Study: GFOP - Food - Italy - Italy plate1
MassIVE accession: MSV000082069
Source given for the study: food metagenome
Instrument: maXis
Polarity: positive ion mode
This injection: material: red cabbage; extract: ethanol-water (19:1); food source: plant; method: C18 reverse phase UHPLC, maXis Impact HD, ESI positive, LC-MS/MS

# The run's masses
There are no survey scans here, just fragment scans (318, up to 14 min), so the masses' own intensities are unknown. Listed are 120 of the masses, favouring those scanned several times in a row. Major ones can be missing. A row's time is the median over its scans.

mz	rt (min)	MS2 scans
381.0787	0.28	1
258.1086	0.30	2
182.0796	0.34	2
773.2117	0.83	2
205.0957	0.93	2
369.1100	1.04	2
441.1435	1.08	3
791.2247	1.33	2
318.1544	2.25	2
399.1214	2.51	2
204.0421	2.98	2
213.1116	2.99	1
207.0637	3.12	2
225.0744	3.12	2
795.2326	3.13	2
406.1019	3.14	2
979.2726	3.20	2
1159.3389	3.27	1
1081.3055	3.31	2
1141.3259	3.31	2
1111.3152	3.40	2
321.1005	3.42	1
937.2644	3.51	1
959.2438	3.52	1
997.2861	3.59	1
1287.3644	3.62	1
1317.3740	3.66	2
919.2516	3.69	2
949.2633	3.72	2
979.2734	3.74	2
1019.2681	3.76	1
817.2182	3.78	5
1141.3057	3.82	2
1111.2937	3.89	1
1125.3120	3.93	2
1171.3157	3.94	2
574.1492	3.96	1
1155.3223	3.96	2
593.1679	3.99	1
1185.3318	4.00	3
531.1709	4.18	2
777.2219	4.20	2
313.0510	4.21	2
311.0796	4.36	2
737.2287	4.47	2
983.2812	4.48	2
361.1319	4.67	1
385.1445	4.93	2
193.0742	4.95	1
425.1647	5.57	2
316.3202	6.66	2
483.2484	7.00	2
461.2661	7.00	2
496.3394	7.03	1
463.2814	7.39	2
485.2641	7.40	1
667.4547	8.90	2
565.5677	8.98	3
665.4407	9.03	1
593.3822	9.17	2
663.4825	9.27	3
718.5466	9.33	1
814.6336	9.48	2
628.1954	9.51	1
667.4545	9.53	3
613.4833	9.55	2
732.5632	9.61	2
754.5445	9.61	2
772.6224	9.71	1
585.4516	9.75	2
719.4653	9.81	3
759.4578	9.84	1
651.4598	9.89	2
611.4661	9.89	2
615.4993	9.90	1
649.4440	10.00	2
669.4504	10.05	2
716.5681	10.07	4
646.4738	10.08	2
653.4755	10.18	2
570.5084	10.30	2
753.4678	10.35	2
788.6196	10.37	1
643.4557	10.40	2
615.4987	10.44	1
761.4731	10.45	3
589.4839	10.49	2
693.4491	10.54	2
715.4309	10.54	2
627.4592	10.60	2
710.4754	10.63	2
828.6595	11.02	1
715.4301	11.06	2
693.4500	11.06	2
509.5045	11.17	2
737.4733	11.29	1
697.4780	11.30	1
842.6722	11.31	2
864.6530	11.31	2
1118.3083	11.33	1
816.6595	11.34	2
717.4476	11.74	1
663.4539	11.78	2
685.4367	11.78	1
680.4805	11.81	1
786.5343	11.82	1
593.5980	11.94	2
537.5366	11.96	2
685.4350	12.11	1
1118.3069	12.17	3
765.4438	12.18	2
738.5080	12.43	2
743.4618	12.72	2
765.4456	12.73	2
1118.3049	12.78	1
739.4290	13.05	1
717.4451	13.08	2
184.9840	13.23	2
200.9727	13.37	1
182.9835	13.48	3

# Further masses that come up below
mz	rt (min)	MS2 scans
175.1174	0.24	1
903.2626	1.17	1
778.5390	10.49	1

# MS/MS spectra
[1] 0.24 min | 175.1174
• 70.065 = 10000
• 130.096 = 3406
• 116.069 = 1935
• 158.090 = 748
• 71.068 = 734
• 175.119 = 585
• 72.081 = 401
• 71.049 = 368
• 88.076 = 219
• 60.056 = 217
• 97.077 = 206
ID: Likely Arginine, NC(N)=NCCCC(N)C(=O)O (C6H14N4O2, [M+H]+). Estimated probability 0.85. Likely class: Carboxylic acids and derivatives.
Peak assignments:
m/z 70.065 C4H8N+
m/z 72.081 C4H10N+
m/z 116.069 C5H10NO2+ from *CCCC(N)C(=O)O
m/z 130.096 C5H12N3O+ (CH3NO lost)
m/z 158.090 C6H12N3O2+ (NH3 lost)
m/z 175.119 C6H15N4O2+ (precursor)
Chance of each structure for C6H14N4O2 [M+H]+:
Arginine, NC(N)=NCCCC(N)C(=O)O 85%
none of these 15%

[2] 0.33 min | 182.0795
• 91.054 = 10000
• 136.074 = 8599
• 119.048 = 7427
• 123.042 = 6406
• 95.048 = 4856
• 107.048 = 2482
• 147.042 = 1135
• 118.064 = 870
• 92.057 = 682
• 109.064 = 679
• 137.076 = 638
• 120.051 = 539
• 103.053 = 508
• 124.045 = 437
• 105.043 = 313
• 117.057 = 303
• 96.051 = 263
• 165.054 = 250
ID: [M+H]+, C9H11NO3, NC(Cc1ccc(O)cc1)C(=O)O, Tyrosine [level 2]. Class: Organic acids and derivatives > Carboxylic acids and derivatives.
Peak assignments:
m/z 91.054 C7H7+ benzyl/tropylium
m/z 95.048 C6H7O+ from *c1ccc(O)cc1
m/z 103.053 C8H7+ (CH5NO3 lost)
m/z 107.048 C7H7O+ hydroxybenzyl
m/z 109.064 C7H9O+ from *Cc1ccc(O)cc1
m/z 118.064 C8H8N+ (CH2O2 + H2O lost)
m/z 119.048 C8H7O+ (CH5NO2 lost)
m/z 123.042 C7H7O2+ (C2H5NO lost)
m/z 136.074 C8H10NO+ tyrosine immonium
m/z 147.042 C9H7O2+ (H2O + NH3 lost)
m/z 165.054 C9H9O3+ (NH3 lost)

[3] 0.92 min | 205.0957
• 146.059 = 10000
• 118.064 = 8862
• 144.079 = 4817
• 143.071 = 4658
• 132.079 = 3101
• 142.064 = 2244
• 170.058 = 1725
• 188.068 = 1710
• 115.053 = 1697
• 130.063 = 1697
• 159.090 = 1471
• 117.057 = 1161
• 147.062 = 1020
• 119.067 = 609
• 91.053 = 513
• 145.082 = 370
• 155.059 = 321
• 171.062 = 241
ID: Level 2: Tryptophan | C11H12N2O2 | [M+H]+ | NC(Cc1c[nH]c2ccccc12)C(=O)O. Class: Indoles and derivatives.
Peak assignments:
m/z 91.053 C7H7+
m/z 115.053 C9H7+ (C2H6N2O2 lost)
m/z 118.064 C8H8N+ from *c1c[nH]c2ccccc12
m/z 130.063 C9H8N+ indolylmethyl (quinolinium)
m/z 132.079 C9H10N+ from *Cc1c[nH]c2ccccc12
m/z 142.064 C10H8N+ (CH5NO2 lost)
m/z 144.079 C10H10N+ (CH3NO2 lost)
m/z 146.059 C9H8NO+ (C2H5NO lost)
m/z 159.090 C10H11N2+ tryptophan immonium
m/z 170.058 C11H8NO+ (H2O + NH3 lost)
m/z 188.068 C11H10NO2+ (NH3 lost)

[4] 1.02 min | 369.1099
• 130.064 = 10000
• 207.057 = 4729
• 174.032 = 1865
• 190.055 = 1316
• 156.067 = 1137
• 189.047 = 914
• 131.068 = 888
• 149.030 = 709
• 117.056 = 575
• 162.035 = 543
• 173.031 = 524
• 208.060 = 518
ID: Likely 3-Indolylmethyldesulfoglucosinolate, OCC1OC(SC(Cc2c[nH]c3ccccc23)=NO)C(O)C(O)C1O (C16H20N2O6S, [M+H]+). Estimated probability 0.77.
Peak assignments:
m/z 130.064 C9H8N+ indolylmethyl (quinolinium)
m/z 162.035 C9H8NS+
m/z 173.031 C9H5N2O2+
m/z 189.047 C10H9N2S+
m/z 207.057 C10H11N2OS+ from *SC(Cc1c[nH]c2ccccc12)=NO
Chance of each structure for C16H20N2O6S [M+H]+:
3-Indolylmethyldesulfoglucosinolate, OCC1OC(SC(Cc2c[nH]c3ccccc23)=NO)C(O)C(O)C1O 77%
none of these 23%

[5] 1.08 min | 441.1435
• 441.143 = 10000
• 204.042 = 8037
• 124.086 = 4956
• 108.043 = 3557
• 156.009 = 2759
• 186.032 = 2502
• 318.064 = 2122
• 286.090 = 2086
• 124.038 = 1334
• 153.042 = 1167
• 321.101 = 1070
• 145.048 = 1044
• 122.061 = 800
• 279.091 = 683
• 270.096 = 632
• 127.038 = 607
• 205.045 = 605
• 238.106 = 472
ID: Likely Cc1cc(C)nc(NS(=O)(=O)c2ccc(NC3OC(CO)C(O)C(O)C3O)cc2)n1 (C18H24N4O7S, [M+H]+). Estimated probability 0.75. Likely class: Benzene and substituted derivatives.
Peak assignments:
m/z 108.043 C6H6NO+
m/z 122.061 C4H12NOS+
m/z 124.038 C6H6NO2+
m/z 124.086 C6H10N3+ from *Nc1nc(C)cc(C)n1
m/z 127.038 C6H7O3+
m/z 156.009 C6H6NO2S+
m/z 441.143 C18H25N4O7S+ (precursor)
Chance of each structure for C18H24N4O7S [M+H]+:
Cc1cc(C)nc(NS(=O)(=O)c2ccc(NC3OC(CO)C(O)C(O)C3O)cc2)n1 75%
none of these 25%

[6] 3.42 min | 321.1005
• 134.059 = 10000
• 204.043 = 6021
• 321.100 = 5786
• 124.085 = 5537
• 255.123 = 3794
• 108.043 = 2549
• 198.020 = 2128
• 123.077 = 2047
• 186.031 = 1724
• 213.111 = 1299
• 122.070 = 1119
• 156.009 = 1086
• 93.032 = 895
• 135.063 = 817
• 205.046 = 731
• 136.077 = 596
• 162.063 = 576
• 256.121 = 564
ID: N4-Acetylsulfamethazine, C14H16N4O3S, [M+H]+, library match (level 2). SMILES CC(=O)Nc1ccc(S(=O)(=O)Nc2nc(C)cc(C)n2)cc1. Belongs to Benzene and substituted derivatives.
Peak assignments:
m/z 122.070 C6H8N3+ from *Nc1nc(C)cc(C)n1
m/z 123.077 C3H11N2O3+
m/z 124.085 C6H10N3+ from *Nc1nc(C)cc(C)n1
m/z 134.059 C8H8NO+ from *c1ccc(NC(C)=O)cc1
m/z 162.063 C8H8N3O+
m/z 186.031 C6H8N3O2S+ from *S(=O)(=O)Nc1nc(C)cc(C)n1
m/z 198.020 C8H8NO3S+ from *S(=O)(=O)c1ccc(NC(C)=O)cc1
m/z 204.043 C6H10N3O3S+
m/z 213.111 C12H13N4+
m/z 255.123 C14H15N4O+ (H2O2S lost)
m/z 321.100 C14H17N4O3S+ (precursor)

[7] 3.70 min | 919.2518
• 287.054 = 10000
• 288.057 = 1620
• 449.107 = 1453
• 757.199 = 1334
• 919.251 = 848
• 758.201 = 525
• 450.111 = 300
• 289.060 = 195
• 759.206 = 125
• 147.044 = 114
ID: [M]+ of C42H47O23; a weak lead is COc1cc(C=CC(=O)OCC2OC(Oc3cc4c(OC5OC(CO)C(O)C(O)C5O)cc(O)cc4[o+]c3-c3ccc(O)c(O)c3)C(OC3OCC(O)C(O)C3O)C(O)C2O)ccc1O or something close to it. Estimated probability 0.52. Likely class: Flavonoids.
Peak assignments:
m/z 287.054 C15H11O6+
m/z 919.251 C42H47O23+ (precursor)
Chance of each structure for C42H47O23 [M]+:
COc1cc(C=CC(=O)OCC2OC(Oc3cc4c(OC5OC(CO)C(O)C(O)C5O)cc(O)cc4[o+]c3-c3ccc(O)c(O)c3)C(OC3OCC(O)C(O)C3O)C(O)C2O)ccc1O 14%
COc1cc(C=CC(=O)OCC2OC(OCC3OC(Oc4cc5c(O)cc(O)cc5[o+]c4-c4ccc(O)c(O)c4)C(OCC4OC(O)C(O)C4O)C(O)C3O)C(O)C(O)C2O)ccc1O 8%
Cyanidin 3-xylosyl(feruloylglucosyl)galactoside, COc1cc(C=CC(=O)OCC2OC(OCC3OC(Oc4cc5c(O)cc(O)cc5[o+]c4-c4ccc(O)c(O)c4)C(OC4OCC(O)C(O)C4O)C(O)C3O)C(O)C(O)C2O)ccc1O 7%
none of these 71%

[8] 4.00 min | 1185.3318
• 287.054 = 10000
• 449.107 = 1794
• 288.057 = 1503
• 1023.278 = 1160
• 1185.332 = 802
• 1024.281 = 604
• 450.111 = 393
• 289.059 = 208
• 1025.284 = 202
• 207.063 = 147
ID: [M]+ of C55H61O29; a weak lead is COc1cc(C=CC(=O)OCC2OC(Oc3cc4c(OC5OC(CO)C(O)C(O)C5O)cc(O)cc4[o+]c3-c3ccc(O)c(O)c3)C(OC3OC(CO)C(O)C(O)C3OC(=O)C=Cc3cc(OC)c(O)c(OC)c3)C(O)C2O)cc(OC)c1O or something close to it. Estimated probability 0.52.
Peak assignments:
m/z 287.054 C15H11O6+
m/z 1185.332 C55H61O29+ (precursor)

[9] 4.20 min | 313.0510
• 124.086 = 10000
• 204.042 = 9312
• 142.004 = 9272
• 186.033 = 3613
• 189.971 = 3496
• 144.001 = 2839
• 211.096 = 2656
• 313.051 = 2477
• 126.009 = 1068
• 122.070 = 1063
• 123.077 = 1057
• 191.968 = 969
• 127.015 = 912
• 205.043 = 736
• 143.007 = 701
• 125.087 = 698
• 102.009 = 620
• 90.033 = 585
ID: Tentatively Cc1cc(C)nc(NS(=O)(=O)c2ccc(N)c(Cl)c2)n1 (C12H13ClN4O2S, [M+H]+). Estimated probability 0.65. Likely class: Benzene and substituted derivatives.
Peak assignments:
m/z 90.033 C6H4N+
m/z 122.070 C6H8N3+
m/z 124.086 C6H10N3+
m/z 126.009 C6H5ClN+
m/z 142.004 C6H5ClNO+
m/z 186.033 C6H8N3O2S+
m/z 189.971 C6H5ClNO2S+
m/z 211.096 C12H11N4+
m/z 313.051 C12H14ClN4O2S+ (precursor)
Chance of each structure for C12H13ClN4O2S [M+H]+:
Cc1cc(C)nc(NS(=O)(=O)c2ccc(N)c(Cl)c2)n1 65%
Cc1cc(C)nc(NS(=O)(=O)c2ccc(N)cc2Cl)n1 5%
none of these 30%

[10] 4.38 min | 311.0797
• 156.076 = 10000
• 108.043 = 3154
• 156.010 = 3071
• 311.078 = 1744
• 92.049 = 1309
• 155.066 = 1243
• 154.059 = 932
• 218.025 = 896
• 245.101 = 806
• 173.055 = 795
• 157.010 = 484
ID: [M+H]+ of Sulfadimethoxine (C12H14N4O4S); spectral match. COc1cc(NS(=O)(=O)c2ccc(N)cc2)nc(OC)n1 The isomer Sulfadoxine (COc1ncnc(NS(=O)(=O)c2ccc(N)cc2)c1OC) fits about as well. (Benzenoids > Benzene and substituted derivatives).
Peak assignments:
m/z 92.049 C6H6N+
m/z 108.043 C6H6NO+
m/z 154.059 C6H8N3O2+
m/z 156.010 C6H6NO2S+
m/z 156.076 C6H10N3O2+
m/z 173.055 C6H9N2O4+
m/z 218.025 C11H8NO2S+ (CH7N3O2 lost)
m/z 245.101 C12H13N4O2+ (H2O2S lost)
m/z 311.078 C12H15N4O4S+ (precursor)

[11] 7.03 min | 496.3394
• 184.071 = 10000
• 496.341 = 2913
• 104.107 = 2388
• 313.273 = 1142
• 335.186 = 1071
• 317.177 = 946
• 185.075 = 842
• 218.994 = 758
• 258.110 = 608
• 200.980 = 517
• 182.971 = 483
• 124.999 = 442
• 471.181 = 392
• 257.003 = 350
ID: LPC 16:0, C24H50NO7P, [M+H]+; lysophosphatidylcholine by its class-specific fragments.
Peak assignments:
m/z 104.107 C5H14NO+
m/z 124.999 C2H6O4P+
m/z 184.071 C5H15NO4P+
m/z 313.273 C19H37O3+
m/z 496.341 C24H51NO7P+ (precursor)

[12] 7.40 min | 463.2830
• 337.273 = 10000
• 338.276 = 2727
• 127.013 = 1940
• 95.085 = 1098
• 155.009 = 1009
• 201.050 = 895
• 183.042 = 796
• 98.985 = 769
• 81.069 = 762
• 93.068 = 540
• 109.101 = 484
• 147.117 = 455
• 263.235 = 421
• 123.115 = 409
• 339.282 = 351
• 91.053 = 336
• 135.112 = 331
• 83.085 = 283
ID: [M+H]+ of C23H43O7P; a weak lead is CCCCCC=CCC=CCCCCCCCC(=O)OCC(O)COP(=O)(O)OCC or something close to it. Estimated probability 0.53. Likely class: Glycerophospholipids.
Peak assignments:
m/z 81.069 C6H9+
m/z 93.068 C7H9+
m/z 95.085 C7H11+
m/z 98.985 H4O4P+
m/z 109.101 C8H13+
m/z 123.115 C9H15+
m/z 127.013 C2H8O4P+
m/z 147.117 C11H15+
m/z 183.042 C12H7O2+
m/z 263.235 C18H31O+
m/z 337.273 C21H37O3+
Chance of each structure for C23H43O7P [M+H]+:
CCCCCC=CCC=CCCCCCCCC(=O)OCC(O)COP(=O)(O)OCC 41%
CCCCCC=CCC=CCCCCCCCC(=O)OC(CO)COP(=O)(O)OCC (in silico) 5%
none of these 54%

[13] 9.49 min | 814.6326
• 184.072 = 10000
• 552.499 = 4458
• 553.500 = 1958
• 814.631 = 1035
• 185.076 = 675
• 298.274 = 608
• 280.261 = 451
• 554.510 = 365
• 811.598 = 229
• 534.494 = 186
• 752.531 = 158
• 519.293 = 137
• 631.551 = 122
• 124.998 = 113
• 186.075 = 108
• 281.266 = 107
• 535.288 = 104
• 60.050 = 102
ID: PC 38:2, C46H88NO8P, [M+H]+; phosphatidylcholine by its class-specific fragments.
Peak assignments:
m/z 280.261 C18H34NO+
m/z 298.274 C18H36NO2+
m/z 814.631 C46H89NO8P+ (precursor)

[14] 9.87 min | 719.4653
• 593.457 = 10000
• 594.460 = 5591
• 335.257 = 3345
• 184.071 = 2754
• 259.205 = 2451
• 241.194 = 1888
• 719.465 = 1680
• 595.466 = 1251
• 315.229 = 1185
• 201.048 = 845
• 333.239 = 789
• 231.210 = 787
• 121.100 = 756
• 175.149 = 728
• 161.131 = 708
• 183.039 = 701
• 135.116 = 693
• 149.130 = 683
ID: [M+H]+ of C41H67O8P; a weak lead is CCC=CCC=CCC=CCC=CCCCCC(=O)OC(COC(=O)CCCCCCCC=CCC=CCC=CCC)COP(=O)(O)OCC or something close to it. Estimated probability 0.59.
Peak assignments:
m/z 121.100 C9H13+
m/z 135.116 C10H15+
m/z 149.130 C11H17+
m/z 161.131 C12H17+
m/z 183.039 C5H12O5P+
m/z 201.048 C5H14O6P+
m/z 231.210 C17H27+
m/z 241.194 C18H25+
m/z 259.205 C18H27O+
m/z 315.229 C21H31O2+
m/z 333.239 C21H33O3+
m/z 335.257 C21H35O3+
m/z 719.465 C41H68O8P+ (precursor)

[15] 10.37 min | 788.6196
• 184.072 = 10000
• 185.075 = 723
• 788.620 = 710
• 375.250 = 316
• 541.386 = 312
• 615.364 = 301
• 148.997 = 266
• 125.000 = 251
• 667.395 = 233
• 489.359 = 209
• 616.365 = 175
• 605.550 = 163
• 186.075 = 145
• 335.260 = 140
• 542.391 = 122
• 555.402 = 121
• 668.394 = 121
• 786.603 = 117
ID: Probably PC 36:1, C44H86NO8P, as [M+H]+. Estimated probability 0.90.

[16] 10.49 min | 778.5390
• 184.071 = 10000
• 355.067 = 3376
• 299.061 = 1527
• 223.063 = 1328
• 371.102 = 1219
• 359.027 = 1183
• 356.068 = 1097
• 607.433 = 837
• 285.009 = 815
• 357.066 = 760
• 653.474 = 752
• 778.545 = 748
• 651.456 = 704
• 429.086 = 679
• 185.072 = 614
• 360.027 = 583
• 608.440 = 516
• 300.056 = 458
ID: Fragments are those of a phosphatidylcholine. Mass fits PC 36:6, C44H76NO8P, as [M+H]+. Only the total of carbons and double bonds is known.
Peak assignments:
m/z 184.071 C5H15NO4P+
m/z 607.433 C32H64O8P+

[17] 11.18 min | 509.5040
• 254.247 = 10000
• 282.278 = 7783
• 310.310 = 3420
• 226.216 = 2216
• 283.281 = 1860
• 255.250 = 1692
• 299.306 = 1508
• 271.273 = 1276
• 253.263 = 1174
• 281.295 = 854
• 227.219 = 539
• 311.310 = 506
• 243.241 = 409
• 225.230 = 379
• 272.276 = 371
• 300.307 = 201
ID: [M+H]+ of C32H64N2O2; a weak lead is N-[2-(tetradecanoylamino)ethyl]hexadecanamide, CCCCCCCCCCCCCCCC(=O)NCCNC(=O)CCCCCCCCCCCCC or something close to it. Estimated probability 0.50. Likely class: Fatty Acyls.
Peak assignments:
m/z 226.216 C14H28NO+
m/z 243.241 C14H31N2O+
m/z 253.263 C16H33N2+
m/z 254.247 C16H32NO+
m/z 271.273 C16H35N2O+
m/z 281.295 C18H37N2+
m/z 282.278 C18H36NO+
m/z 299.306 C18H39N2O+
m/z 310.310 C20H40NO+

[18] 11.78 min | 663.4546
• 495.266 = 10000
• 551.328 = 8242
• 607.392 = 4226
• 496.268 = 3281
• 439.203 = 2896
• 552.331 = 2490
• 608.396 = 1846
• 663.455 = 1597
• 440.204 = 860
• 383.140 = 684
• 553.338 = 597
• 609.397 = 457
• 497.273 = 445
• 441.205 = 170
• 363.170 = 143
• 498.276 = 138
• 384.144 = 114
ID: Putatively Tris(2,4-di-tert-butylphenyl)phosphate (C42H63O4P, [M+H]+): c1(OP(=O)(Oc2ccc(C(C)(C)C)cc2C(C)(C)C)Oc2ccc(C(C)(C)C)cc2C(C)(C)C)ccc(C(C)(C)C)cc1C(C)(C)C. Class: Organic phosphoric acids and derivatives.
Peak assignments:
m/z 383.140 C22H24O4P+
m/z 439.203 C26H32O4P+
m/z 495.266 C30H40O4P+
m/z 551.328 C34H48O4P+
m/z 607.392 C38H56O4P+ (C4H8 lost)

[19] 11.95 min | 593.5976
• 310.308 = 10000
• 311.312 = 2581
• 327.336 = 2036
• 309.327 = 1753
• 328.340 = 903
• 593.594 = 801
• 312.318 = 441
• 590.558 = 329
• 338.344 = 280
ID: Likely CCCCCCCCCCCCCCCCCC(=O)NCCNC(=O)CCCCCCCCCCCCCCCCC or a close isomer (C38H76N2O2, [M+H]+). Estimated probability 0.75. Likely class: Fatty Acyls.
Peak assignments:
m/z 310.308 C20H40NO+
m/z 327.336 C20H43N2O+
m/z 593.594 C38H77N2O2+ (precursor)

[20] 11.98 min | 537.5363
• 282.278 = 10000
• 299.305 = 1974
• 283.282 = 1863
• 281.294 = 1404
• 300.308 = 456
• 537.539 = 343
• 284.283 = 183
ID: [M+H]+ of C34H68N2O2; a weak lead is N-[2-(hexadecanoylamino)ethyl]hexadecanamide, CCCCCCCCCCCCCCCC(=O)NCCNC(=O)CCCCCCCCCCCCCCC or something close to it. Estimated probability 0.68. Likely class: Fatty Acyls.
Peak assignments:
m/z 281.294 C18H37N2+
m/z 282.278 C18H36NO+
m/z 299.305 C18H39N2O+

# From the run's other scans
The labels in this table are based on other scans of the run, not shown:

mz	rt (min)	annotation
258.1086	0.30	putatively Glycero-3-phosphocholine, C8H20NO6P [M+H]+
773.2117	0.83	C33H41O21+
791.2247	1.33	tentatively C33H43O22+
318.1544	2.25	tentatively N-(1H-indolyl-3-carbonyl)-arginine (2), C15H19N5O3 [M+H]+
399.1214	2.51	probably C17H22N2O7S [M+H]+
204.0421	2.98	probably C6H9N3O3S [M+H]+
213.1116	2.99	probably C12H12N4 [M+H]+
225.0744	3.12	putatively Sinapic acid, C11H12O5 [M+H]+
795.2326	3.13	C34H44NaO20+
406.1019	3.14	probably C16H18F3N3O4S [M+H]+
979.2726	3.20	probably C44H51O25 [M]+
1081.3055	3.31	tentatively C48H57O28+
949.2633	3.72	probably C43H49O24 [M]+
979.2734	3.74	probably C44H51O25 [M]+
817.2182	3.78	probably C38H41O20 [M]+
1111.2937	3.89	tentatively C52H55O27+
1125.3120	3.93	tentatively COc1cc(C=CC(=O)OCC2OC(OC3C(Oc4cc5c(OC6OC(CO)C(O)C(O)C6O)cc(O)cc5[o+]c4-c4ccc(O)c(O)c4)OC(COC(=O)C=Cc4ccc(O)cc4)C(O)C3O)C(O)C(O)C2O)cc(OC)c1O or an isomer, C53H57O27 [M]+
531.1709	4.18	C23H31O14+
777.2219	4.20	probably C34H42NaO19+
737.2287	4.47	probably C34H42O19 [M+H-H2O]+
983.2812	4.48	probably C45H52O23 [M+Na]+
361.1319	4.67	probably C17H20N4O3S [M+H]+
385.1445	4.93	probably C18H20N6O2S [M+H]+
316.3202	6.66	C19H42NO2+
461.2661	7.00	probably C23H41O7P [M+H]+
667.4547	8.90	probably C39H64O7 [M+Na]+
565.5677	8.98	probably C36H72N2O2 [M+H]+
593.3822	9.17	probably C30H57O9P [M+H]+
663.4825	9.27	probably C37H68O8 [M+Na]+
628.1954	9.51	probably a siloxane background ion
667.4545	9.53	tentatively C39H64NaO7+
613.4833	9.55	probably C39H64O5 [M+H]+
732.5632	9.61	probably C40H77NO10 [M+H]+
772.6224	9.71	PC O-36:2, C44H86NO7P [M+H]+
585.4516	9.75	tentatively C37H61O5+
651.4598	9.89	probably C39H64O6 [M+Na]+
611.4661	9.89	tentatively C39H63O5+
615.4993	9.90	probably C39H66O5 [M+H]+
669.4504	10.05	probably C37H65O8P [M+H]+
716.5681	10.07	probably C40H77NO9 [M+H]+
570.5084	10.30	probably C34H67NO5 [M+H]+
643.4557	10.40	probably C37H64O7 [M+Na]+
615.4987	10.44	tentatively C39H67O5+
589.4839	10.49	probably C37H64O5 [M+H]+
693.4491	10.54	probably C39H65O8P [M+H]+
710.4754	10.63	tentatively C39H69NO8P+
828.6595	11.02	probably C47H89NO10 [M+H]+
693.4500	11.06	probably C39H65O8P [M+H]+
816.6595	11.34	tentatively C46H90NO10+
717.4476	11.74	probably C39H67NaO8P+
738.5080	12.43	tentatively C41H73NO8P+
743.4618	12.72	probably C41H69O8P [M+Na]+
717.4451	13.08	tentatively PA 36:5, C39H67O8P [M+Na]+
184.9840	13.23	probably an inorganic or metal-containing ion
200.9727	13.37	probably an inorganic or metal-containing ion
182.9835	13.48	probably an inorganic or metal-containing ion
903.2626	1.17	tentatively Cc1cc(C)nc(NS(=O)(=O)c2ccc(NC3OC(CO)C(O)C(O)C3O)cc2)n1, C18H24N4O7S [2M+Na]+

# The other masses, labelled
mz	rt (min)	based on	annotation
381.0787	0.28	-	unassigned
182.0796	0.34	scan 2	putatively Tyrosine, C9H11NO3 [M+H]+
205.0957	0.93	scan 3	putatively Tryptophan, C11H12N2O2 [M+H]+
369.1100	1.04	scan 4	likely 3-Indolylmethyldesulfoglucosinolate, C16H20N2O6S [M+H]+
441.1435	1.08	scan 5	likely Cc1cc(C)nc(NS(=O)(=O)c2ccc(NC3OC(CO)C(O)C(O)C3O)cc2)n1, C18H24N4O7S [M+H]+
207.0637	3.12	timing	probably [M+H-H2O]+ of the molecule that gives 225.0744 (putatively Sinapic acid)
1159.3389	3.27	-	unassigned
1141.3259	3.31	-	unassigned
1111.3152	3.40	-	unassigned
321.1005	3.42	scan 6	putatively N4-Acetylsulfamethazine, C14H16N4O3S [M+H]+
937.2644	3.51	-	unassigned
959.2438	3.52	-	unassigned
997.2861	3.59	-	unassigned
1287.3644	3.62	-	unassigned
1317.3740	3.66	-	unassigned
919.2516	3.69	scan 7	tentatively COc1cc(C=CC(=O)OCC2OC(Oc3cc4c(OC5OC(CO)C(O)C(O)C5O)cc(O)cc4[o+]c3-c3ccc(O)c(O)c3)C(OC3OCC(O)C(O)C3O)C(O)C2O)ccc1O or an isomer, C42H47O23 [M]+
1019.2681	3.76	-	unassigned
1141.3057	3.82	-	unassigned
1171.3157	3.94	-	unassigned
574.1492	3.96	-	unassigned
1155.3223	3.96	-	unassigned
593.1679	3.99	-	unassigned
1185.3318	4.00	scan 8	tentatively COc1cc(C=CC(=O)OCC2OC(Oc3cc4c(OC5OC(CO)C(O)C(O)C5O)cc(O)cc4[o+]c3-c3ccc(O)c(O)c3)C(OC3OC(CO)C(O)C(O)C3OC(=O)C=Cc3cc(OC)c(O)c(OC)c3)C(O)C2O)cc(OC)c1O or an isomer, C55H61O29 [M]+
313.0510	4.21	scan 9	tentatively Cc1cc(C)nc(NS(=O)(=O)c2ccc(N)c(Cl)c2)n1, C12H13ClN4O2S [M+H]+, often an added standard
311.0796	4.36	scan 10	putatively Sulfadimethoxine or an isomer, C12H14N4O4S [M+H]+, often an added standard
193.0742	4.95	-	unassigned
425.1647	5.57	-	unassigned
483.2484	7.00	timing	probably [M+Na]+ of the molecule that gives 461.2661 (C23H41O7P)
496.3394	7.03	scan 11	LPC 16:0, C24H50NO7P [M+H]+
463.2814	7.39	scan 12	tentatively CCCCCC=CCC=CCCCCCCCC(=O)OCC(O)COP(=O)(O)OCC or an isomer, C23H43O7P [M+H]+
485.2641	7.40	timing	probably [M+Na]+ of the molecule that gives 463.2814 (tentatively CCCCCC=CCC=CCCCCCCCC(=O)OCC(O)COP(=O)(O)OCC or an isomer)
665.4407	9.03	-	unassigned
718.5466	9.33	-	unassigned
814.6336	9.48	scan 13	PC 38:2, C46H88NO8P [M+H]+
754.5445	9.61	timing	probably [M+Na]+ of the molecule that gives 732.5632 (C40H77NO10)
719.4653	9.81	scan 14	tentatively CCC=CCC=CCC=CCC=CCCCCC(=O)OC(COC(=O)CCCCCCCC=CCC=CCC=CCC)COP(=O)(O)OCC or an isomer, C41H67O8P [M+H]+
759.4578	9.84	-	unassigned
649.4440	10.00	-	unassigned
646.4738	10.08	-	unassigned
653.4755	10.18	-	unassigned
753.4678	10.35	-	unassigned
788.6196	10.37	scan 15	likely PC 36:1, C44H86NO8P [M+H]+
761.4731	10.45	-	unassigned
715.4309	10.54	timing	probably [M+Na]+ of the molecule that gives 693.4491 (C39H65O8P)
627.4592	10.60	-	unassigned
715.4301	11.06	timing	probably [M+Na]+ of the molecule that gives 693.4500 (C39H65O8P)
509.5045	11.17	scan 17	tentatively N-[2-(tetradecanoylamino)ethyl]hexadecanamide or an isomer, C32H64N2O2 [M+H]+, usually a lab contaminant
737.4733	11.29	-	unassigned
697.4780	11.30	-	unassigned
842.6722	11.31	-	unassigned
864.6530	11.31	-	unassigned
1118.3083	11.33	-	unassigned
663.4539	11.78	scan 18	putatively Tris(2,4-di-tert-butylphenyl)phosphate, C42H63O4P [M+H]+, usually a lab contaminant
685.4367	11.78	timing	probably [M+Na]+ of the molecule that gives 663.4539 (putatively Tris(2,4-di-tert-butylphenyl)phosphate), usually a lab contaminant
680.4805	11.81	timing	probably [M+NH4]+ of the molecule that gives 663.4539 (putatively Tris(2,4-di-tert-butylphenyl)phosphate), usually a lab contaminant
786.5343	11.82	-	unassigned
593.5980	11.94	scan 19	likely CCCCCCCCCCCCCCCCCC(=O)NCCNC(=O)CCCCCCCCCCCCCCCCC or an isomer, C38H76N2O2 [M+H]+, usually a lab contaminant
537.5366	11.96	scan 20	tentatively N-[2-(hexadecanoylamino)ethyl]hexadecanamide or an isomer, C34H68N2O2 [M+H]+, usually a lab contaminant
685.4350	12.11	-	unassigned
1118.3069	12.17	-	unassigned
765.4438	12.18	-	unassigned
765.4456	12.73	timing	probably [M+2Na-H]+ of the molecule that gives 743.4618 (C41H69O8P)
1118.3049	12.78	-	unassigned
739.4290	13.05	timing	probably [M+2Na-H]+ of the molecule that gives 717.4451 (tentatively PA 36:5)
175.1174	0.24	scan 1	likely Arginine, C6H14N4O2 [M+H]+
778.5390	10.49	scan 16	PC 36:6, C44H76NO8P [M+H]+

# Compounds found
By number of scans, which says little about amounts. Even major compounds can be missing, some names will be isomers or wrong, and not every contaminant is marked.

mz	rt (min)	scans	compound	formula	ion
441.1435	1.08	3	likely Cc1cc(C)nc(NS(=O)(=O)c2ccc(NC3OC(CO)C(O)C(O)C3O)cc2)n1	C18H24N4O7S	[M+H]+
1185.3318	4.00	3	tentatively COc1cc(C=CC(=O)OCC2OC(Oc3cc4c(OC5OC(CO)C(O)C(O)C5O)cc(O)cc4[o+]c3-c3ccc(O)c(O)c3)C(OC3OC(CO)C(O)C(O)C3OC(=O)C=Cc3cc(OC)c(O)c(OC)c3)C(O)C2O)cc(OC)c1O or an isomer	C55H61O29	[M]+
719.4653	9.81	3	tentatively CCC=CCC=CCC=CCC=CCCCCC(=O)OC(COC(=O)CCCCCCCC=CCC=CCC=CCC)COP(=O)(O)OCC or an isomer	C41H67O8P	[M+H]+
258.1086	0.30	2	putatively Glycero-3-phosphocholine	C8H20NO6P	[M+H]+
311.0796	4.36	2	putatively Sulfadimethoxine or an isomer, often an added standard	C12H14N4O4S	[M+H]+
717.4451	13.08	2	tentatively PA 36:5	C39H67O8P	[M+Na]+
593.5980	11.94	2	likely CCCCCCCCCCCCCCCCCC(=O)NCCNC(=O)CCCCCCCCCCCCCCCCC or an isomer, usually a lab contaminant	C38H76N2O2	[M+H]+
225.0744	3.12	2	putatively Sinapic acid	C11H12O5	[M+H]+
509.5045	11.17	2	tentatively N-[2-(tetradecanoylamino)ethyl]hexadecanamide or an isomer, usually a lab contaminant	C32H64N2O2	[M+H]+
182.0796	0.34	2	putatively Tyrosine	C9H11NO3	[M+H]+
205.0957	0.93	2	putatively Tryptophan	C11H12N2O2	[M+H]+
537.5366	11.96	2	tentatively N-[2-(hexadecanoylamino)ethyl]hexadecanamide or an isomer, usually a lab contaminant	C34H68N2O2	[M+H]+
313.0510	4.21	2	tentatively Cc1cc(C)nc(NS(=O)(=O)c2ccc(N)c(Cl)c2)n1, often an added standard	C12H13ClN4O2S	[M+H]+
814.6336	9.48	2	PC 38:2	C46H88NO8P	[M+H]+
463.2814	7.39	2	tentatively CCCCCC=CCC=CCCCCCCCC(=O)OCC(O)COP(=O)(O)OCC or an isomer	C23H43O7P	[M+H]+
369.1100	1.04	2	likely 3-Indolylmethyldesulfoglucosinolate	C16H20N2O6S	[M+H]+
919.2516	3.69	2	tentatively COc1cc(C=CC(=O)OCC2OC(Oc3cc4c(OC5OC(CO)C(O)C(O)C5O)cc(O)cc4[o+]c3-c3ccc(O)c(O)c3)C(OC3OCC(O)C(O)C3O)C(O)C2O)ccc1O or an isomer	C42H47O23	[M]+
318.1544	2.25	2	tentatively N-(1H-indolyl-3-carbonyl)-arginine (2)	C15H19N5O3	[M+H]+
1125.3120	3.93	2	tentatively COc1cc(C=CC(=O)OCC2OC(OC3C(Oc4cc5c(OC6OC(CO)C(O)C(O)C6O)cc(O)cc5[o+]c4-c4ccc(O)c(O)c4)OC(COC(=O)C=Cc4ccc(O)cc4)C(O)C3O)C(O)C(O)C2O)cc(OC)c1O or an isomer	C53H57O27	[M]+
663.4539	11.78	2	putatively Tris(2,4-di-tert-butylphenyl)phosphate, usually a lab contaminant	C42H63O4P	[M+H]+
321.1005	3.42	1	putatively N4-Acetylsulfamethazine	C14H16N4O3S	[M+H]+
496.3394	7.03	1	LPC 16:0	C24H50NO7P	[M+H]+
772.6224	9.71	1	PC O-36:2	C44H86NO7P	[M+H]+
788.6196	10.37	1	likely PC 36:1	C44H86NO8P	[M+H]+
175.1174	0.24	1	likely Arginine	C6H14N4O2	[M+H]+
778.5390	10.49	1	PC 36:6	C44H76NO8P	[M+H]+
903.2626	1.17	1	tentatively Cc1cc(C)nc(NS(=O)(=O)c2ccc(NC3OC(CO)C(O)C(O)C3O)cc2)n1	C18H24N4O7S	[2M+Na]+